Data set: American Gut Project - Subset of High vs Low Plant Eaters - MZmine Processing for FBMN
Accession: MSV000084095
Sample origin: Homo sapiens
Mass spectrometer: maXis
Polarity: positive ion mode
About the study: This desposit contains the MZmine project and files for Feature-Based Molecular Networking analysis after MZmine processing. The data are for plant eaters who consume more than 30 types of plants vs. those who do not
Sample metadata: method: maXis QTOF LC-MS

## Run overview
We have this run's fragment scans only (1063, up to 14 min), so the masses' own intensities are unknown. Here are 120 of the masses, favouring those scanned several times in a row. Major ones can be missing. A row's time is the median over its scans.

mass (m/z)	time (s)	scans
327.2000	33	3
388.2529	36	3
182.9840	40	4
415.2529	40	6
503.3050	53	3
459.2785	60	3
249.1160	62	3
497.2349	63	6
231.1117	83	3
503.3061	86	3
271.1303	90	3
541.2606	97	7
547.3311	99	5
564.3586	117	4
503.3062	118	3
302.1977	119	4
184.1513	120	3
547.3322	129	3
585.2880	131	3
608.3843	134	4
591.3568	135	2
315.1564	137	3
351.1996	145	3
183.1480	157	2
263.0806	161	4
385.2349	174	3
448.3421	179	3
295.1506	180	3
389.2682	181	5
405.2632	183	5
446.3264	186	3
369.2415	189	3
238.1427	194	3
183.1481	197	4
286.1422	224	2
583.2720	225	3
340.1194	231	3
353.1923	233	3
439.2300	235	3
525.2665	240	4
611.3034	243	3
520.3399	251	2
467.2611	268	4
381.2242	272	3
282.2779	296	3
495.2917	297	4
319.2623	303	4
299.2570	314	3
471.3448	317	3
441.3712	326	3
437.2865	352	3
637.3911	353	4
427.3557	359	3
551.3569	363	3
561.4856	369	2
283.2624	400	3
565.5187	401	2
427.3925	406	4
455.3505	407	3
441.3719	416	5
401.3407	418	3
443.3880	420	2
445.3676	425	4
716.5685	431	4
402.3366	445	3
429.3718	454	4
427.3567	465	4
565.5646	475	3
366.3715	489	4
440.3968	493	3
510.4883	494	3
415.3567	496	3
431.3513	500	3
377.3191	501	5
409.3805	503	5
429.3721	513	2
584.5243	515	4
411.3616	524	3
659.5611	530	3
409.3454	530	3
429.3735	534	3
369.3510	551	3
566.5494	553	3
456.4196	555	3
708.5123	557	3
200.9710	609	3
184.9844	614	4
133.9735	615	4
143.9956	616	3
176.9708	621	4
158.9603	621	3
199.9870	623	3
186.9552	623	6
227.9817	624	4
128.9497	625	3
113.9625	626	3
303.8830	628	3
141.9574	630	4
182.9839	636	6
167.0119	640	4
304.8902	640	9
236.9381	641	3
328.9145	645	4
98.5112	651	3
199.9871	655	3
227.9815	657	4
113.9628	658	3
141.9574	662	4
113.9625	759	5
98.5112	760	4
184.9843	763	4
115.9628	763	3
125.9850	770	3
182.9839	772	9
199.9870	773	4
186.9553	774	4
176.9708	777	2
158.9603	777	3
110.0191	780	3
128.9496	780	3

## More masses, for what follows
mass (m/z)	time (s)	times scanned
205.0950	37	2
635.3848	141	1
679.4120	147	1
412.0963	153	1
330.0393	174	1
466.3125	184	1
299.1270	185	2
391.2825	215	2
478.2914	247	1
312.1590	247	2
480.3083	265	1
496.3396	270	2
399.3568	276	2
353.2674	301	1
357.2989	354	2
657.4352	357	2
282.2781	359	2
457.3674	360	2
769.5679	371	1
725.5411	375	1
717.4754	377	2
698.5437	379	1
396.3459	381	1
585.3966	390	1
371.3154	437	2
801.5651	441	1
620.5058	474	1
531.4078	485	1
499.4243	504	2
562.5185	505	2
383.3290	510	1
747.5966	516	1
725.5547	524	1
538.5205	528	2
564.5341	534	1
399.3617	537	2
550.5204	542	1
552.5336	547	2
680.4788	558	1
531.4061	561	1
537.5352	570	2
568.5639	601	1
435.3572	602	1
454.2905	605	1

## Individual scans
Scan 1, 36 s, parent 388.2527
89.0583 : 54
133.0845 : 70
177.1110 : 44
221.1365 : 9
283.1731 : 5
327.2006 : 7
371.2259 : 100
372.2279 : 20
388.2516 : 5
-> Best structure, with high confidence: Octaethylene glycol, OCCOCCOCCOCCOCCOCCOCCOCCO (C16H34O9, [M+NH4]+). (p = 0.91). Class: Organooxygen compounds.
Annotated peaks:
  388.2516: C16H38NO9+ (precursor)
  371.2259: C16H35O9+ (loss of NH3)
  327.2006: C14H31O8+ (loss of C2H7NO)
  283.1731: C12H27O7+ (loss of C4H11NO2)
  177.1110: C8H17O4+
  133.0845: C6H13O3+
  89.0583: C4H9O2+
Chance of each structure for C16H34O9 [M+NH4]+:
  91% Octaethylene glycol, OCCOCCOCCOCCOCCOCCOCCOCCO
  9% other

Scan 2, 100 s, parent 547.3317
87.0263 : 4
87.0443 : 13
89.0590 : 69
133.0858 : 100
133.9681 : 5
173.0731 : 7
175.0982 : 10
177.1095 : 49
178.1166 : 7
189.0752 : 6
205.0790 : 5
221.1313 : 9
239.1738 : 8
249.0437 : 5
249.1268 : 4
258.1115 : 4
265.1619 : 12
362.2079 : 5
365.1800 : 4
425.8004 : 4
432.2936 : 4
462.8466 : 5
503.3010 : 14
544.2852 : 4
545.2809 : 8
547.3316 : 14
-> [M+H]+ of C24H50O13, probably dodecaethylene glycol, OCCOCCOCCOCCOCCOCCOCCOCCOCCOCCOCCOCCO. (p = 0.85).
Annotated peaks:
  547.3316: C24H51O13+ (precursor)
  503.3010: C22H47O12+ (loss of C2H4O)
  265.1619: C12H25O6+
  249.1268: C18H17O+
  221.1313: C17H17+
  189.0752: C8H13O5+
  177.1095: C8H17O4+
  133.0858: C6H13O3+
  89.0590: C4H9O2+
  87.0443: C4H7O2+
Chance of each structure for C24H50O13 [M+H]+:
  85% dodecaethylene glycol, OCCOCCOCCOCCOCCOCCOCCOCCOCCOCCOCCOCCO
  3% OCCOCCOCCOCCOCCOCCCCOCCOCCOCCOCCOCCOO
  12% other

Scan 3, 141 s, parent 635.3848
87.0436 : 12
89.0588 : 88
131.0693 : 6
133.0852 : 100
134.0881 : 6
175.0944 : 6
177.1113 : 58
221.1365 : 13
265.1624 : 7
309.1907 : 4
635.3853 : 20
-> [M+H]+ of C28H58O15, probably HO-PEG14-OH, OCCOCCOCCOCCOCCOCCOCCOCCOCCOCCOCCOCCOCCOCCO. (p = 0.80).
Annotated peaks:
  635.3853: C28H59O15+ (precursor)
  309.1907: C14H29O7+
  265.1624: C12H25O6+
  221.1365: C10H21O5+
  177.1113: C8H17O4+
  175.0944: C8H15O4+
  133.0852: C6H13O3+
  131.0693: C6H11O3+
  89.0588: C4H9O2+
  87.0436: C4H7O2+
Chance of each structure for C28H58O15 [M+H]+:
  80% HO-PEG14-OH, OCCOCCOCCOCCOCCOCCOCCOCCOCCOCCOCCOCCOCCOCCO
  20% other

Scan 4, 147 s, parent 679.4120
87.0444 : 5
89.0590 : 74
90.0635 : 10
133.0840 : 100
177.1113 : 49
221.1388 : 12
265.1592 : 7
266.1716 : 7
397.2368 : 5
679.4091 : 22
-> [M+H]+ of C30H62O16; best candidate, uncertain: HO-PEG15-OH, OCCOCCOCCOCCOCCOCCOCCOCCOCCOCCOCCOCCOCCOCCOCCO. (p = 0.67).
Annotated peaks:
  679.4091: C30H63O16+ (precursor)
  397.2368: C18H37O9+
  177.1113: C8H17O4+
  133.0840: C6H13O3+
  89.0590: C4H9O2+
  87.0444: C4H7O2+
Chance of each structure for C30H62O16 [M+H]+:
  67% HO-PEG15-OH, OCCOCCOCCOCCOCCOCCOCCOCCOCCOCCOCCOCCOCCOCCOCCO
  33% other

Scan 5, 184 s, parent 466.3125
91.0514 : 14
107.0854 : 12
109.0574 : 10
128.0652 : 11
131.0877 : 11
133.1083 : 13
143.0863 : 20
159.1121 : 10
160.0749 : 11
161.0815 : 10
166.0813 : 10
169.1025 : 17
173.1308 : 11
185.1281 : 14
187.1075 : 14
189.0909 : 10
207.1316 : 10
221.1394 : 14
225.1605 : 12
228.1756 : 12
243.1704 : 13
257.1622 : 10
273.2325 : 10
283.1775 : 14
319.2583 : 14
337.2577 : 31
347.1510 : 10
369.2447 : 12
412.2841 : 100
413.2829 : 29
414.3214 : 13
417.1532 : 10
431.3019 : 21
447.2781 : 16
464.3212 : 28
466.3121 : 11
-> [M+H]+ of C26H43NO6; a weak lead is glycocholic acid, CC(CCC(=O)NCC(=O)O)C1CCC2C3C(O)CC4CC(O)CCC4(C)C3CC(O)C12C or something close to it. (p = 0.56).
Annotated peaks:
  466.3121: C26H44NO6+ (precursor)
  413.2829: C23H41O6+ (loss of C3H3N)
  412.2841: C26H38NO3+ (loss of 3 H2O)
  337.2577: C17H37O6+ (loss of C9H7N)
  319.2583: C21H35O2+ (loss of C5H9NO4)
  243.1704: C17H23O+
  225.1605: C17H21+
  189.0909: C12H13O2+
  173.1308: C13H17+
  160.0749: C10H10NO+
  107.0854: C8H11+

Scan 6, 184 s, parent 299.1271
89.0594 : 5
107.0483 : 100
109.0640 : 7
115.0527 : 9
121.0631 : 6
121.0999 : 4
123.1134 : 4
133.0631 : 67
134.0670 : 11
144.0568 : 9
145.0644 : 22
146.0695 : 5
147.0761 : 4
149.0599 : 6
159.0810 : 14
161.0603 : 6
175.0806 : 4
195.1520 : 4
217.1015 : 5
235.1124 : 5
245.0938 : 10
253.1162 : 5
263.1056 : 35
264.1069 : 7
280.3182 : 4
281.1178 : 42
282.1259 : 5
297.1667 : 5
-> [M+H]+ of C18H18O4, probably Enterolactone, O=C1OCC(Cc2cccc(O)c2)C1Cc1cccc(O)c1. (p = 0.87).
Annotated peaks:
  263.1056: C18H15O2+ (loss of 2 H2O)
  245.0938: C18H13O+ (loss of 3 H2O)
  149.0599: C9H9O2+ (loss of C9H10O2)
  145.0644: C10H9O+ (loss of C8H10O3)
  133.0631: C9H9O+ (loss of C9H10O3)
  121.0999: C9H13+ (loss of C9H6O4)
  121.0631: C8H9O+ (loss of C10H10O3)
  115.0527: C9H7+ (loss of C9H12O4)
  109.0640: C7H9O+ (loss of C11H10O3)
  107.0483: C7H7O+ (loss of C11H12O3)
Chance of each structure for C18H18O4 [M+H]+:
  87% Enterolactone, O=C1OCC(Cc2cccc(O)c2)C1Cc1cccc(O)c1
  13% other

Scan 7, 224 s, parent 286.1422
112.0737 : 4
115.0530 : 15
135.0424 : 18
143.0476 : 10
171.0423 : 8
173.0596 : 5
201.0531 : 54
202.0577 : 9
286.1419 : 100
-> Level 2: Piperine | C17H19NO3 | [M+H]+ | O=C(C=CC=Cc1ccc2c(c1)OCO2)N1CCCCC1.
Annotated peaks:
  286.1419: C17H20NO3+ (precursor)
  201.0531: C12H9O3+ (loss of C5H11N)
  173.0596: C11H9O2+ (loss of C6H11NO)
  171.0423: C11H7O2+ (loss of C6H13NO)
  143.0476: C10H7O+ (loss of C7H13NO2)
  135.0424: C8H7O2+ (loss of C9H13NO)
  115.0530: C9H7+ (loss of C8H13NO3)
  112.0737: C6H10NO+ (loss of C11H10O2)

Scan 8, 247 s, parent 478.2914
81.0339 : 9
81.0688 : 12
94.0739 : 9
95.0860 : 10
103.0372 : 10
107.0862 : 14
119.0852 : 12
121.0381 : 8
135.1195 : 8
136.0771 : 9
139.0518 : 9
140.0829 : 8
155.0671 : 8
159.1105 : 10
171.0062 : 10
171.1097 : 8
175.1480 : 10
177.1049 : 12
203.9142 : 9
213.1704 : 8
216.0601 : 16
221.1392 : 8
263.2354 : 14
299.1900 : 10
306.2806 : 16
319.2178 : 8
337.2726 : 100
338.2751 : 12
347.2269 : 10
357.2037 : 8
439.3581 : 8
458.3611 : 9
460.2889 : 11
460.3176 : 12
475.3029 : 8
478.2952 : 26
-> Lipid: LPE 18:2 (C23H44NO7P, [M+H]+). The chain is known only by its carbons and double bonds.
Annotated peaks:
  337.2726: C21H37O3+ (loss of C2H8NO4P)
  263.2354: C18H31O+
  216.0601: C5H15NO6P+
  175.1480: C13H19+
  119.0852: C9H11+
  103.0372: C4H7O3+
  95.0860: C7H11+
  81.0688: C6H9+
  81.0339: C5H5O+

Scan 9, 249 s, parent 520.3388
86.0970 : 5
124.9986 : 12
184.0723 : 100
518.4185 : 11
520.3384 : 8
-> lysophosphatidylcholine; LPC 18:2; C26H50NO7P; [M+H]+.
Annotated peaks:
  520.3384: C26H51NO7P+ (precursor)
  184.0723: C5H15NO4P+
  124.9986: C2H6O4P+
  86.0970: C5H12N+

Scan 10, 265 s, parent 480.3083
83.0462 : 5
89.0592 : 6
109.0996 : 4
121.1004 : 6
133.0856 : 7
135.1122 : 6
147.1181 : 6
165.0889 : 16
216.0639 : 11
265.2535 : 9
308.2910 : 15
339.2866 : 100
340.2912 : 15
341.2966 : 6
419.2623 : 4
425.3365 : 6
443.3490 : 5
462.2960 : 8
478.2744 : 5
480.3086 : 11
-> Fragments are those of a lysophosphatidylethanolamine. Mass fits LPE 18:1, C23H46NO7P, as [M+H]+.
Annotated peaks:
  480.3086: C23H47NO7P+ (precursor)
  462.2960: C23H45NO6P+ (loss of H2O)
  339.2866: C21H39O3+ (loss of C2H8NO4P)
  308.2910: C20H38NO+ (loss of C3H9O6P)
  165.0889: C10H13O2+
  133.0856: C6H13O3+
  121.1004: C9H13+
  109.0996: C8H13+
  89.0592: C4H9O2+

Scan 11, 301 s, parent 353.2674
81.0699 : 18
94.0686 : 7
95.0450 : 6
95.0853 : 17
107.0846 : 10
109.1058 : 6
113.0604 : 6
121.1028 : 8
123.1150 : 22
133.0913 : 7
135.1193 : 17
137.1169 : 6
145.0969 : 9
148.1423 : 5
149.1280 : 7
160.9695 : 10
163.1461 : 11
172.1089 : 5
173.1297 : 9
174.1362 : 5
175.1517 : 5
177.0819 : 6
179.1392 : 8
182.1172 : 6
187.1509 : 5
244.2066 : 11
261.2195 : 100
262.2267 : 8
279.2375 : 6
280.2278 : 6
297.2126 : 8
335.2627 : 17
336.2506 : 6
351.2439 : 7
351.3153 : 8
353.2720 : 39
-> Tentatively the lipid MG 18:3 (C21H36O4, [M+H]+). (p = 0.56).
Annotated peaks:
  261.2195: C18H29O+ (loss of C3H8O3)
  173.1297: C13H17+
  163.1461: C12H19+ (loss of C9H18O4)
  123.1150: C9H15+
  107.0846: C8H11+
  95.0853: C7H11+
  81.0699: C6H9+

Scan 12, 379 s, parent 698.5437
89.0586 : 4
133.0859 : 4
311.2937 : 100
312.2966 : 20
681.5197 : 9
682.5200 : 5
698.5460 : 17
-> [M+NH4]+ of C36H72O11; probably CCCCCCCCCCCCCCCCCC(=O)OCCOCCOCCOCCOCCOCCOCCOCCOCCO or a near isomer. (p = 0.70). Class: Fatty Acyls.
Annotated peaks:
  311.2937: C20H39O2+
  133.0859: C6H13O3+
  89.0586: C4H9O2+

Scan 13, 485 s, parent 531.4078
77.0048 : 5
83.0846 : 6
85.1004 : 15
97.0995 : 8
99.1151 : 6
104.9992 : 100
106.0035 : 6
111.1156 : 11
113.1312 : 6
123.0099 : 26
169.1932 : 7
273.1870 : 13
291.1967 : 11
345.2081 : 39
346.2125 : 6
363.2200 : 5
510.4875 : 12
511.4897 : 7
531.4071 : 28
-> C30H58O5S, [M+H]+, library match (level 2). SMILES CCCCCCCCCCCCOC(=O)CCSCCC(=O)OCCCCCCC(O)CCCCC Chain isomers are possible.
Annotated peaks:
  531.4071: C30H59O5S+ (precursor)
  363.2200: C18H35O5S+ (loss of C12H24)
  345.2081: C18H33O4S+ (loss of C12H26O)
  291.1967: C15H31O3S+
  273.1870: C15H29O2S+
  169.1932: C12H25+
  123.0099: C3H7O3S+
  113.1312: C8H17+
  111.1156: C8H15+
  104.9992: C3H5O2S+
  99.1151: C7H15+
  97.0995: C7H13+
  85.1004: C6H13+
  83.0846: C6H11+
  77.0048: C2H5OS+

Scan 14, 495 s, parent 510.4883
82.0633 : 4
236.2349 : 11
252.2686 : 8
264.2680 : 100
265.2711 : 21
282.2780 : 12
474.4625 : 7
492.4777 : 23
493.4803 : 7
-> The fragments point to ceramide: Cer 18:1;O2/14:0, C32H63NO3, [M+H]+.
Annotated peaks:
  492.4777: C32H62NO2+ (loss of H2O)
  474.4625: C32H60NO+ (loss of 2 H2O)
  282.2780: C18H36NO+
  264.2680: C18H34N+
  252.2686: C17H34N+
  236.2349: C16H30N+
  82.0633: C5H8N+

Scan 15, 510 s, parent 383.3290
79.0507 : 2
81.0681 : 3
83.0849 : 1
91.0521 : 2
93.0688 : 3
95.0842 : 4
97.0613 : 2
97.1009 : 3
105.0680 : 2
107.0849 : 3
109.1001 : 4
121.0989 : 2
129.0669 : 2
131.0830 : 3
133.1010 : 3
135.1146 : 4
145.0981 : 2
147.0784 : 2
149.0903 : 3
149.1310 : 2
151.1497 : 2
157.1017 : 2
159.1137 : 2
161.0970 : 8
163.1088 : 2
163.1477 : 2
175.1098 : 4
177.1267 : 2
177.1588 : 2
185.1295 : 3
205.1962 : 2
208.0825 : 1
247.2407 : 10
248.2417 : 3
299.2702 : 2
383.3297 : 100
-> [M+H]+ of C27H42O; best candidate, uncertain: CC(C)CCCC(C)C1CCC2C3=CC=C4CC(=O)CCC4(C)C3CCC21C. (p = 0.63).
Annotated peaks:
  383.3297: C27H43O+ (precursor)
  299.2702: C22H35+ (loss of C5H8O)
  247.2407: C18H31+ (loss of C9H12O)
  185.1295: C14H17+ (loss of C13H26O)
  177.1267: C12H17O+
  175.1098: C12H15O+
  163.1477: C12H19+
  149.1310: C11H17+
  147.0784: C10H11O+
  135.1146: C10H15+
  133.1010: C10H13+
  121.0989: C9H13+
  109.1001: C8H13+
  107.0849: C8H11+
  105.0680: C8H9+
  97.1009: C7H13+
  95.0842: C7H11+
  93.0688: C7H9+
  91.0521: C7H7+
  83.0849: C6H11+
  81.0681: C6H9+
Chance of each structure for C27H42O [M+H]+:
  63% CC(C)CCCC(C)C1CCC2C3=CC=C4CC(=O)CCC4(C)C3CCC21C
  10% 3,5-cholestadien-7-one, CC(C)CCCC(C)C1CCC2C3C(=O)C=C4C=CCCC4(C)C3CCC12C
  27% other

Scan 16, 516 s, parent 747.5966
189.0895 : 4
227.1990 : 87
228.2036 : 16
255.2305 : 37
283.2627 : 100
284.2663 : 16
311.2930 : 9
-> [M+H]+ of C42H82O10; probably CCCCCCCCCCCCCCCC(=O)OCCOCCOCCOCCOCCOCCOCCOC(=O)CCCCCCCCCCC or a near isomer. (p = 0.71).
Annotated peaks:
  311.2930: C20H39O2+
  283.2627: C18H35O2+
  255.2305: C16H31O2+
  227.1990: C14H27O2+
  189.0895: C12H13O2+

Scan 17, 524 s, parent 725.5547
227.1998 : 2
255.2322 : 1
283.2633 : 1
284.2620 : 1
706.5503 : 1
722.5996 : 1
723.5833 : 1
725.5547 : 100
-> [M+Na]+ of C40H78O9; a weak lead is CCCCCCCCCCCCCCCC(=O)OCCOCCOCCOCCOCCOCCOC(=O)CCCCCCCCCCC or something close to it.

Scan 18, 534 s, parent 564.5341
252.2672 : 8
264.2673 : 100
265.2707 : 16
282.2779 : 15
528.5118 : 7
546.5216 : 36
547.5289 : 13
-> [M+H]+ of Cer 18:1;O2/18:1, C36H69NO3 (rule-based lipid annotation).
Annotated peaks:
  546.5216: C36H68NO2+ (loss of H2O)
  528.5118: C36H66NO+ (loss of 2 H2O)
  282.2779: C18H36NO+
  264.2673: C18H34N+
  252.2672: C17H34N+

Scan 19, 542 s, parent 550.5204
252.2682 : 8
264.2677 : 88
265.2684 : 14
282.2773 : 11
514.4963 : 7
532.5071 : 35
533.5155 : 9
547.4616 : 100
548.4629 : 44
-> Fragments are those of a ceramide. Mass fits Cer 18:1;O2/17:1, C35H67NO3, as [M+H]+. Double-bond positions are not determined.
Annotated peaks:
  532.5071: C35H66NO2+ (loss of H2O)
  514.4963: C35H64NO+ (loss of 2 H2O)
  282.2773: C18H36NO+
  264.2677: C18H34N+
  252.2682: C17H34N+

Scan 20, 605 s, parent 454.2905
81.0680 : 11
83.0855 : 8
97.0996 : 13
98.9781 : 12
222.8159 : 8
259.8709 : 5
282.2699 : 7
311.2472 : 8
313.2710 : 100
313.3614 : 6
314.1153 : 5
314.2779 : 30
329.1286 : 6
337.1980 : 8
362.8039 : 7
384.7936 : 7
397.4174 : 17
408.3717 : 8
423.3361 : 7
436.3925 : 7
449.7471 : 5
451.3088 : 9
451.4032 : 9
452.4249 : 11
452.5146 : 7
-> Level 3: LPE 16:0 | C21H44NO7P | [M+H]+.
Annotated peaks:
  313.2710: C19H37O3+ (loss of C2H8NO4P)
  97.0996: C7H13+
  83.0855: C6H11+
  81.0680: C6H9+

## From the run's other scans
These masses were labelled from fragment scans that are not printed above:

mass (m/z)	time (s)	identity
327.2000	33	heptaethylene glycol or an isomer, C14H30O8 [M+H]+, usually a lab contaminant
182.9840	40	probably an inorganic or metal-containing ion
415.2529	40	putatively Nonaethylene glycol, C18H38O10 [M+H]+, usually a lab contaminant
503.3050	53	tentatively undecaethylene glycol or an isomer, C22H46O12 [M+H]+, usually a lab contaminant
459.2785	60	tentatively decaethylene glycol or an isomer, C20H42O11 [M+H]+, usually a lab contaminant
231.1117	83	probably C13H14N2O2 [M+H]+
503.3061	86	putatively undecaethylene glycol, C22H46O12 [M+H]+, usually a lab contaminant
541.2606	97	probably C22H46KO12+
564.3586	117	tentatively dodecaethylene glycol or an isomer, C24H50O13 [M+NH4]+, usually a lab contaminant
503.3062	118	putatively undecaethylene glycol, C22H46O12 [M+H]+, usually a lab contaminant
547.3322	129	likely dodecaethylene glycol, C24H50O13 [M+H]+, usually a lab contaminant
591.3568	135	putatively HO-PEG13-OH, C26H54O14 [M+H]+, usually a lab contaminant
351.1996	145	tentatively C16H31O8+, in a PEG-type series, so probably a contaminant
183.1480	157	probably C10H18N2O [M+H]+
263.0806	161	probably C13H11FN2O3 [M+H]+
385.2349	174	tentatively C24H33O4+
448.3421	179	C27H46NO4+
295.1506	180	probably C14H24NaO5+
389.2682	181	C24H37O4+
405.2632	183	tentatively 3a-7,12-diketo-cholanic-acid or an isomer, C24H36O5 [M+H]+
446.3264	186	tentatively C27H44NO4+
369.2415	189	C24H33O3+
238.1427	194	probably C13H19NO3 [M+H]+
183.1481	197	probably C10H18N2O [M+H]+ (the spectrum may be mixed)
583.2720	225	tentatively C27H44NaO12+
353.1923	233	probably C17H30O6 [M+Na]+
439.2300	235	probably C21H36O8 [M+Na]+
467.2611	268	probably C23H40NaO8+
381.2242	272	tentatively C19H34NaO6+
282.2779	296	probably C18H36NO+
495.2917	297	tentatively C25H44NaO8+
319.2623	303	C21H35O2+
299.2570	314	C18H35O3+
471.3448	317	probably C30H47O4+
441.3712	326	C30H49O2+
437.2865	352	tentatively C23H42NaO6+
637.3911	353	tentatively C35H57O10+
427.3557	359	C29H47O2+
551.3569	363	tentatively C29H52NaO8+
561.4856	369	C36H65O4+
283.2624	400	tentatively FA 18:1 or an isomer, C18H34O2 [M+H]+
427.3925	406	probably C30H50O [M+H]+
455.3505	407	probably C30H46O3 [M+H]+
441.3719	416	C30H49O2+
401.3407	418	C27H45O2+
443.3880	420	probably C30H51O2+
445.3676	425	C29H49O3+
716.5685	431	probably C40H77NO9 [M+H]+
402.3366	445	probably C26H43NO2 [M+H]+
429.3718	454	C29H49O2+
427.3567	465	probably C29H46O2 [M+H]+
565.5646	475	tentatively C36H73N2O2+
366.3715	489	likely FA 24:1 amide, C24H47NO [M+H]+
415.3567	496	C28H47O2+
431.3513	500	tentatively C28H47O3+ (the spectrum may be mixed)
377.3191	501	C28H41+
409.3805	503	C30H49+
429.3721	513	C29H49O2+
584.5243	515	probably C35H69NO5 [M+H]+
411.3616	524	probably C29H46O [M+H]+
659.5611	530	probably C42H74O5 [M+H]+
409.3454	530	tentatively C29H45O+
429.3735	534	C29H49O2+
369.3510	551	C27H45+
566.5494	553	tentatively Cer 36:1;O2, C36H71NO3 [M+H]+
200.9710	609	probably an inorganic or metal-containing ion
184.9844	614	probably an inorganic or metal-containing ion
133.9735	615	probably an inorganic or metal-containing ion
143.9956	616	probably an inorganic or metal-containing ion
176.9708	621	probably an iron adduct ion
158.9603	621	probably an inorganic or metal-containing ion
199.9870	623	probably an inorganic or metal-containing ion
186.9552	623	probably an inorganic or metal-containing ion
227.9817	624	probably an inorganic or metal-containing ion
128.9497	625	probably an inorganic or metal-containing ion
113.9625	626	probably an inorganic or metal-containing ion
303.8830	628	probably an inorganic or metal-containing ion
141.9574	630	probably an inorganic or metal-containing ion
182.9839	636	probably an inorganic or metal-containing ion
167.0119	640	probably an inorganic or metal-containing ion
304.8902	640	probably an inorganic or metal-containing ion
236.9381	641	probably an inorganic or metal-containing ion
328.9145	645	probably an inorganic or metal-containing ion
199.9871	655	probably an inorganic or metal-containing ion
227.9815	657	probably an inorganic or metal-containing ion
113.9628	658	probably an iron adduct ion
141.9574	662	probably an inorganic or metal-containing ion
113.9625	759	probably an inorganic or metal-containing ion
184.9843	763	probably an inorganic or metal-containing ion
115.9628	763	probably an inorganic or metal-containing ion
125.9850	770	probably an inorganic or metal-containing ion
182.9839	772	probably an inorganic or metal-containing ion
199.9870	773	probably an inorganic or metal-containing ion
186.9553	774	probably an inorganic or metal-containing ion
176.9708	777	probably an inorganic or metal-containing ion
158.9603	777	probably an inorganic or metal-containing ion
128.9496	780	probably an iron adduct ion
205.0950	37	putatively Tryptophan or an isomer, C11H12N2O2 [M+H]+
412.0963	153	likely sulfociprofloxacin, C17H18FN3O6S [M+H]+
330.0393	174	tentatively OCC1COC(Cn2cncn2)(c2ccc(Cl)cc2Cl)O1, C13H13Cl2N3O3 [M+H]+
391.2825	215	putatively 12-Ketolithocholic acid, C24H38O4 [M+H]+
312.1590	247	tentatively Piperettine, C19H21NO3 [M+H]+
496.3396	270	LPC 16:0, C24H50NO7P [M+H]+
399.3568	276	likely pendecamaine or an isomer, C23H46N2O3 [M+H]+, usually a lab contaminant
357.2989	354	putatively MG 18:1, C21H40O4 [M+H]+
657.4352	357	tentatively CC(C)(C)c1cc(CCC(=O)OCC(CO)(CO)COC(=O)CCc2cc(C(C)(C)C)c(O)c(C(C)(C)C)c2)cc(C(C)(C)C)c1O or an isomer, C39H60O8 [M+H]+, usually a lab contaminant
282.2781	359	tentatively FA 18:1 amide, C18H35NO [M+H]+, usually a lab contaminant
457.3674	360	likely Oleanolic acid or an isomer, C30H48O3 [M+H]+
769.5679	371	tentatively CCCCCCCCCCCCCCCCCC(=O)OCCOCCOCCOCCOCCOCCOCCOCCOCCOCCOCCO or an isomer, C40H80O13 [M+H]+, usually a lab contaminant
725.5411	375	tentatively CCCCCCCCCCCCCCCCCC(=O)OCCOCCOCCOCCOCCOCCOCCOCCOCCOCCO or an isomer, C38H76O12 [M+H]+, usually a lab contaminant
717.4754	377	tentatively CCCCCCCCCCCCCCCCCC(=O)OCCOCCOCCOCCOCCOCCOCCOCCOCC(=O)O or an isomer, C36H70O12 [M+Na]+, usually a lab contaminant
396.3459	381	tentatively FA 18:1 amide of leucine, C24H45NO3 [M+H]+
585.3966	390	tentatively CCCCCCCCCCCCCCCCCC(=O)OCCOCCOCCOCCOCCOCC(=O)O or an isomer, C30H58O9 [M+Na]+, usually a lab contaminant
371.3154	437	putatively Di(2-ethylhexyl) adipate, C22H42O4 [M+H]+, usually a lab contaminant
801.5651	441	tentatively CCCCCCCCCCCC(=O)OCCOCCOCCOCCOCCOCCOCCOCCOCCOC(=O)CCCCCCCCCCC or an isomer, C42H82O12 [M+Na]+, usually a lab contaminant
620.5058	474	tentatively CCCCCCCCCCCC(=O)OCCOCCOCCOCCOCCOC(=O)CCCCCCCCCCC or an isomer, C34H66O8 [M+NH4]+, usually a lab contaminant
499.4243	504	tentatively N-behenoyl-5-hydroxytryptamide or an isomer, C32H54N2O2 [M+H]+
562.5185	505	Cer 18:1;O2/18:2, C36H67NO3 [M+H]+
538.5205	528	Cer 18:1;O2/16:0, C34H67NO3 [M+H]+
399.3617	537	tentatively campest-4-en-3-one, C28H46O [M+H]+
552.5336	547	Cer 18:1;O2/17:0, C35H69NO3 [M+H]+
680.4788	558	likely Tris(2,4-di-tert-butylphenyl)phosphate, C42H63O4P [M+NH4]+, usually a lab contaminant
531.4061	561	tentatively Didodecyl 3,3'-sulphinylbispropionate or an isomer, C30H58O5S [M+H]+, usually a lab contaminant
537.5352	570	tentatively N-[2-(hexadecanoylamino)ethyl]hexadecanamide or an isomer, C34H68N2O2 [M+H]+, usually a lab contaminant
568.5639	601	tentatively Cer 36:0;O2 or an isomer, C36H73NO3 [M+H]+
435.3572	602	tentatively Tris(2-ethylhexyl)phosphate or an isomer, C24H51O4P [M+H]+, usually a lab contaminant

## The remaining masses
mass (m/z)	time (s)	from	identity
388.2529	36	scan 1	Octaethylene glycol, C16H34O9 [M+NH4]+, usually a lab contaminant
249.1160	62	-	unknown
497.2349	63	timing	probably [M+K]+ of the molecule that gives 459.2785 (tentatively decaethylene glycol or an isomer), usually a lab contaminant
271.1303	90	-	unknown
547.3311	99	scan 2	likely dodecaethylene glycol, C24H50O13 [M+H]+, usually a lab contaminant
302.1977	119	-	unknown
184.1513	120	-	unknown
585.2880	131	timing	probably [M+K]+ of the molecule that gives 547.3322 (likely dodecaethylene glycol), usually a lab contaminant
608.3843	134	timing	probably [M+NH4]+ of the molecule that gives 591.3568 (putatively HO-PEG13-OH), usually a lab contaminant
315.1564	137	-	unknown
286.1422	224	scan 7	putatively Piperine, C17H19NO3 [M+H]+
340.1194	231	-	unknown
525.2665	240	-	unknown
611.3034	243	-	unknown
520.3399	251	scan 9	LPC 18:2, C26H50NO7P [M+H]+
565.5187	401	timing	probably [2M+H]+ of the molecule that gives 283.2624 (tentatively FA 18:1 or an isomer)
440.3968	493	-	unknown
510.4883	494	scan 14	Cer 18:1;O2/14:0, C32H63NO3 [M+H]+
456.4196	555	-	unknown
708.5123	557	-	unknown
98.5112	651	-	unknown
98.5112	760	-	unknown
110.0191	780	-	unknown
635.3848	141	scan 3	likely HO-PEG14-OH, C28H58O15 [M+H]+, usually a lab contaminant
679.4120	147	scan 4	tentatively HO-PEG15-OH, C30H62O16 [M+H]+, usually a lab contaminant
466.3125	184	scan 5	tentatively glycocholic acid or an isomer, C26H43NO6 [M+H]+
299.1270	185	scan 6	likely Enterolactone, C18H18O4 [M+H]+
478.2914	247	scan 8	LPE 18:2, C23H44NO7P [M+H]+
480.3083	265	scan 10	LPE 18:1, C23H46NO7P [M+H]+
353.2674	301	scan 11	tentatively MG 18:3, C21H36O4 [M+H]+
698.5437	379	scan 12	likely CCCCCCCCCCCCCCCCCC(=O)OCCOCCOCCOCCOCCOCCOCCOCCOCCO or an isomer, C36H72O11 [M+NH4]+, usually a lab contaminant
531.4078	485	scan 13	putatively CCCCCCCCCCCCOC(=O)CCSCCC(=O)OCCCCCCC(O)CCCCC or an isomer, C30H58O5S [M+H]+, usually a lab contaminant
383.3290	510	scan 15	tentatively CC(C)CCCC(C)C1CCC2C3=CC=C4CC(=O)CCC4(C)C3CCC21C, C27H42O [M+H]+
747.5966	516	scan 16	likely CCCCCCCCCCCCCCCC(=O)OCCOCCOCCOCCOCCOCCOCCOC(=O)CCCCCCCCCCC or an isomer, C42H82O10 [M+H]+, usually a lab contaminant
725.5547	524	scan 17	tentatively CCCCCCCCCCCCCCCC(=O)OCCOCCOCCOCCOCCOCCOC(=O)CCCCCCCCCCC or an isomer, C40H78O9 [M+Na]+, usually a lab contaminant
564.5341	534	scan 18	Cer 18:1;O2/18:1, C36H69NO3 [M+H]+
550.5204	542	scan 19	Cer 18:1;O2/17:1, C35H67NO3 [M+H]+
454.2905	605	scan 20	LPE 16:0, C21H44NO7P [M+H]+

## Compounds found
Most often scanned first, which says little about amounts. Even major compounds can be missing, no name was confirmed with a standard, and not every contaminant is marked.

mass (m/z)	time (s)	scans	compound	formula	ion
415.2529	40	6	putatively Nonaethylene glycol, usually a lab contaminant	C18H38O10	[M+H]+
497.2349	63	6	tentatively decaethylene glycol or an isomer, usually a lab contaminant	C20H42O11	probably [M+K]+
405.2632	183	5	tentatively 3a-7,12-diketo-cholanic-acid or an isomer	C24H36O5	[M+H]+
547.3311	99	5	likely dodecaethylene glycol, usually a lab contaminant	C24H50O13	[M+H]+
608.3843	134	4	putatively HO-PEG13-OH, usually a lab contaminant	C26H54O14	probably [M+NH4]+
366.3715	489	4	likely FA 24:1 amide	C24H47NO	[M+H]+
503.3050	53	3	tentatively undecaethylene glycol or an isomer, usually a lab contaminant	C22H46O12	[M+H]+
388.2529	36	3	Octaethylene glycol, usually a lab contaminant	C16H34O9	[M+NH4]+
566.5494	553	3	tentatively Cer 36:1;O2	C36H71NO3	[M+H]+
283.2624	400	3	tentatively FA 18:1 or an isomer	C18H34O2	[M+H]+
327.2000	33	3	heptaethylene glycol or an isomer, usually a lab contaminant	C14H30O8	[M+H]+
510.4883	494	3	Cer 18:1;O2/14:0	C32H63NO3	[M+H]+
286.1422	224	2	putatively Piperine	C17H19NO3	[M+H]+
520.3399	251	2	LPC 18:2	C26H50NO7P	[M+H]+
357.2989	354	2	putatively MG 18:1	C21H40O4	[M+H]+
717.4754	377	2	tentatively CCCCCCCCCCCCCCCCCC(=O)OCCOCCOCCOCCOCCOCCOCCOCCOCC(=O)O or an isomer, usually a lab contaminant	C36H70O12	[M+Na]+
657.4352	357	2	tentatively CC(C)(C)c1cc(CCC(=O)OCC(CO)(CO)COC(=O)CCc2cc(C(C)(C)C)c(O)c(C(C)(C)C)c2)cc(C(C)(C)C)c1O or an isomer, usually a lab contaminant	C39H60O8	[M+H]+
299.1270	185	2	likely Enterolactone	C18H18O4	[M+H]+
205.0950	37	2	putatively Tryptophan or an isomer	C11H12N2O2	[M+H]+
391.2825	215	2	putatively 12-Ketolithocholic acid	C24H38O4	[M+H]+
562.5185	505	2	Cer 18:1;O2/18:2	C36H67NO3	[M+H]+
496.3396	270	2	LPC 16:0	C24H50NO7P	[M+H]+
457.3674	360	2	likely Oleanolic acid or an isomer	C30H48O3	[M+H]+
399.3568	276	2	likely pendecamaine or an isomer, usually a lab contaminant	C23H46N2O3	[M+H]+
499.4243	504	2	tentatively N-behenoyl-5-hydroxytryptamide or an isomer	C32H54N2O2	[M+H]+
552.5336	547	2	Cer 18:1;O2/17:0	C35H69NO3	[M+H]+
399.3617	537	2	tentatively campest-4-en-3-one	C28H46O	[M+H]+
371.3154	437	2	putatively Di(2-ethylhexyl) adipate, usually a lab contaminant	C22H42O4	[M+H]+
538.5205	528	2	Cer 18:1;O2/16:0	C34H67NO3	[M+H]+
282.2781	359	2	tentatively FA 18:1 amide, usually a lab contaminant	C18H35NO	[M+H]+
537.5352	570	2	tentatively N-[2-(hexadecanoylamino)ethyl]hexadecanamide or an isomer, usually a lab contaminant	C34H68N2O2	[M+H]+
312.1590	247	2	tentatively Piperettine	C19H21NO3	[M+H]+
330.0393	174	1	tentatively OCC1COC(Cn2cncn2)(c2ccc(Cl)cc2Cl)O1	C13H13Cl2N3O3	[M+H]+
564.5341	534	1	Cer 18:1;O2/18:1	C36H69NO3	[M+H]+
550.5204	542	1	Cer 18:1;O2/17:1	C35H67NO3	[M+H]+
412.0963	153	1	likely sulfociprofloxacin	C17H18FN3O6S	[M+H]+
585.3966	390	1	tentatively CCCCCCCCCCCCCCCCCC(=O)OCCOCCOCCOCCOCCOCC(=O)O or an isomer, usually a lab contaminant	C30H58O9	[M+Na]+
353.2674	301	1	tentatively MG 18:3	C21H36O4	[M+H]+
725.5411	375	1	tentatively CCCCCCCCCCCCCCCCCC(=O)OCCOCCOCCOCCOCCOCCOCCOCCOCCOCCO or an isomer, usually a lab contaminant	C38H76O12	[M+H]+
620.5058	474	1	tentatively CCCCCCCCCCCC(=O)OCCOCCOCCOCCOCCOC(=O)CCCCCCCCCCC or an isomer, usually a lab contaminant	C34H66O8	[M+NH4]+
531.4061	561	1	tentatively Didodecyl 3,3'-sulphinylbispropionate or an isomer, usually a lab contaminant	C30H58O5S	[M+H]+
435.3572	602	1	tentatively Tris(2-ethylhexyl)phosphate or an isomer, usually a lab contaminant	C24H51O4P	[M+H]+
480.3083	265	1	LPE 18:1	C23H46NO7P	[M+H]+
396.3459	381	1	tentatively FA 18:1 amide of leucine	C24H45NO3	[M+H]+
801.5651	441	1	tentatively CCCCCCCCCCCC(=O)OCCOCCOCCOCCOCCOCCOCCOCCOCCOC(=O)CCCCCCCCCCC or an isomer, usually a lab contaminant	C42H82O12	[M+Na]+
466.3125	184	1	tentatively glycocholic acid or an isomer	C26H43NO6	[M+H]+
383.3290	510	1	tentatively CC(C)CCCC(C)C1CCC2C3=CC=C4CC(=O)CCC4(C)C3CCC21C	C27H42O	[M+H]+
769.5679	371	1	tentatively CCCCCCCCCCCCCCCCCC(=O)OCCOCCOCCOCCOCCOCCOCCOCCOCCOCCOCCO or an isomer, usually a lab contaminant	C40H80O13	[M+H]+
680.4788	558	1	likely Tris(2,4-di-tert-butylphenyl)phosphate, usually a lab contaminant	C42H63O4P	[M+NH4]+
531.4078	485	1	putatively CCCCCCCCCCCCOC(=O)CCSCCC(=O)OCCCCCCC(O)CCCCC or an isomer, usually a lab contaminant	C30H58O5S	[M+H]+
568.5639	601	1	tentatively Cer 36:0;O2 or an isomer	C36H73NO3	[M+H]+
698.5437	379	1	likely CCCCCCCCCCCCCCCCCC(=O)OCCOCCOCCOCCOCCOCCOCCOCCOCCO or an isomer, usually a lab contaminant	C36H72O11	[M+NH4]+
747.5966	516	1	likely CCCCCCCCCCCCCCCC(=O)OCCOCCOCCOCCOCCOCCOCCOC(=O)CCCCCCCCCCC or an isomer, usually a lab contaminant	C42H82O10	[M+H]+
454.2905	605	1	LPE 16:0	C21H44NO7P	[M+H]+
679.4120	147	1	tentatively HO-PEG15-OH, usually a lab contaminant	C30H62O16	[M+H]+
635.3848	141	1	likely HO-PEG14-OH, usually a lab contaminant	C28H58O15	[M+H]+
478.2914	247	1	LPE 18:2	C23H44NO7P	[M+H]+
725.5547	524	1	tentatively CCCCCCCCCCCCCCCC(=O)OCCOCCOCCOCCOCCOCCOC(=O)CCCCCCCCCCC or an isomer, usually a lab contaminant	C40H78O9	[M+Na]+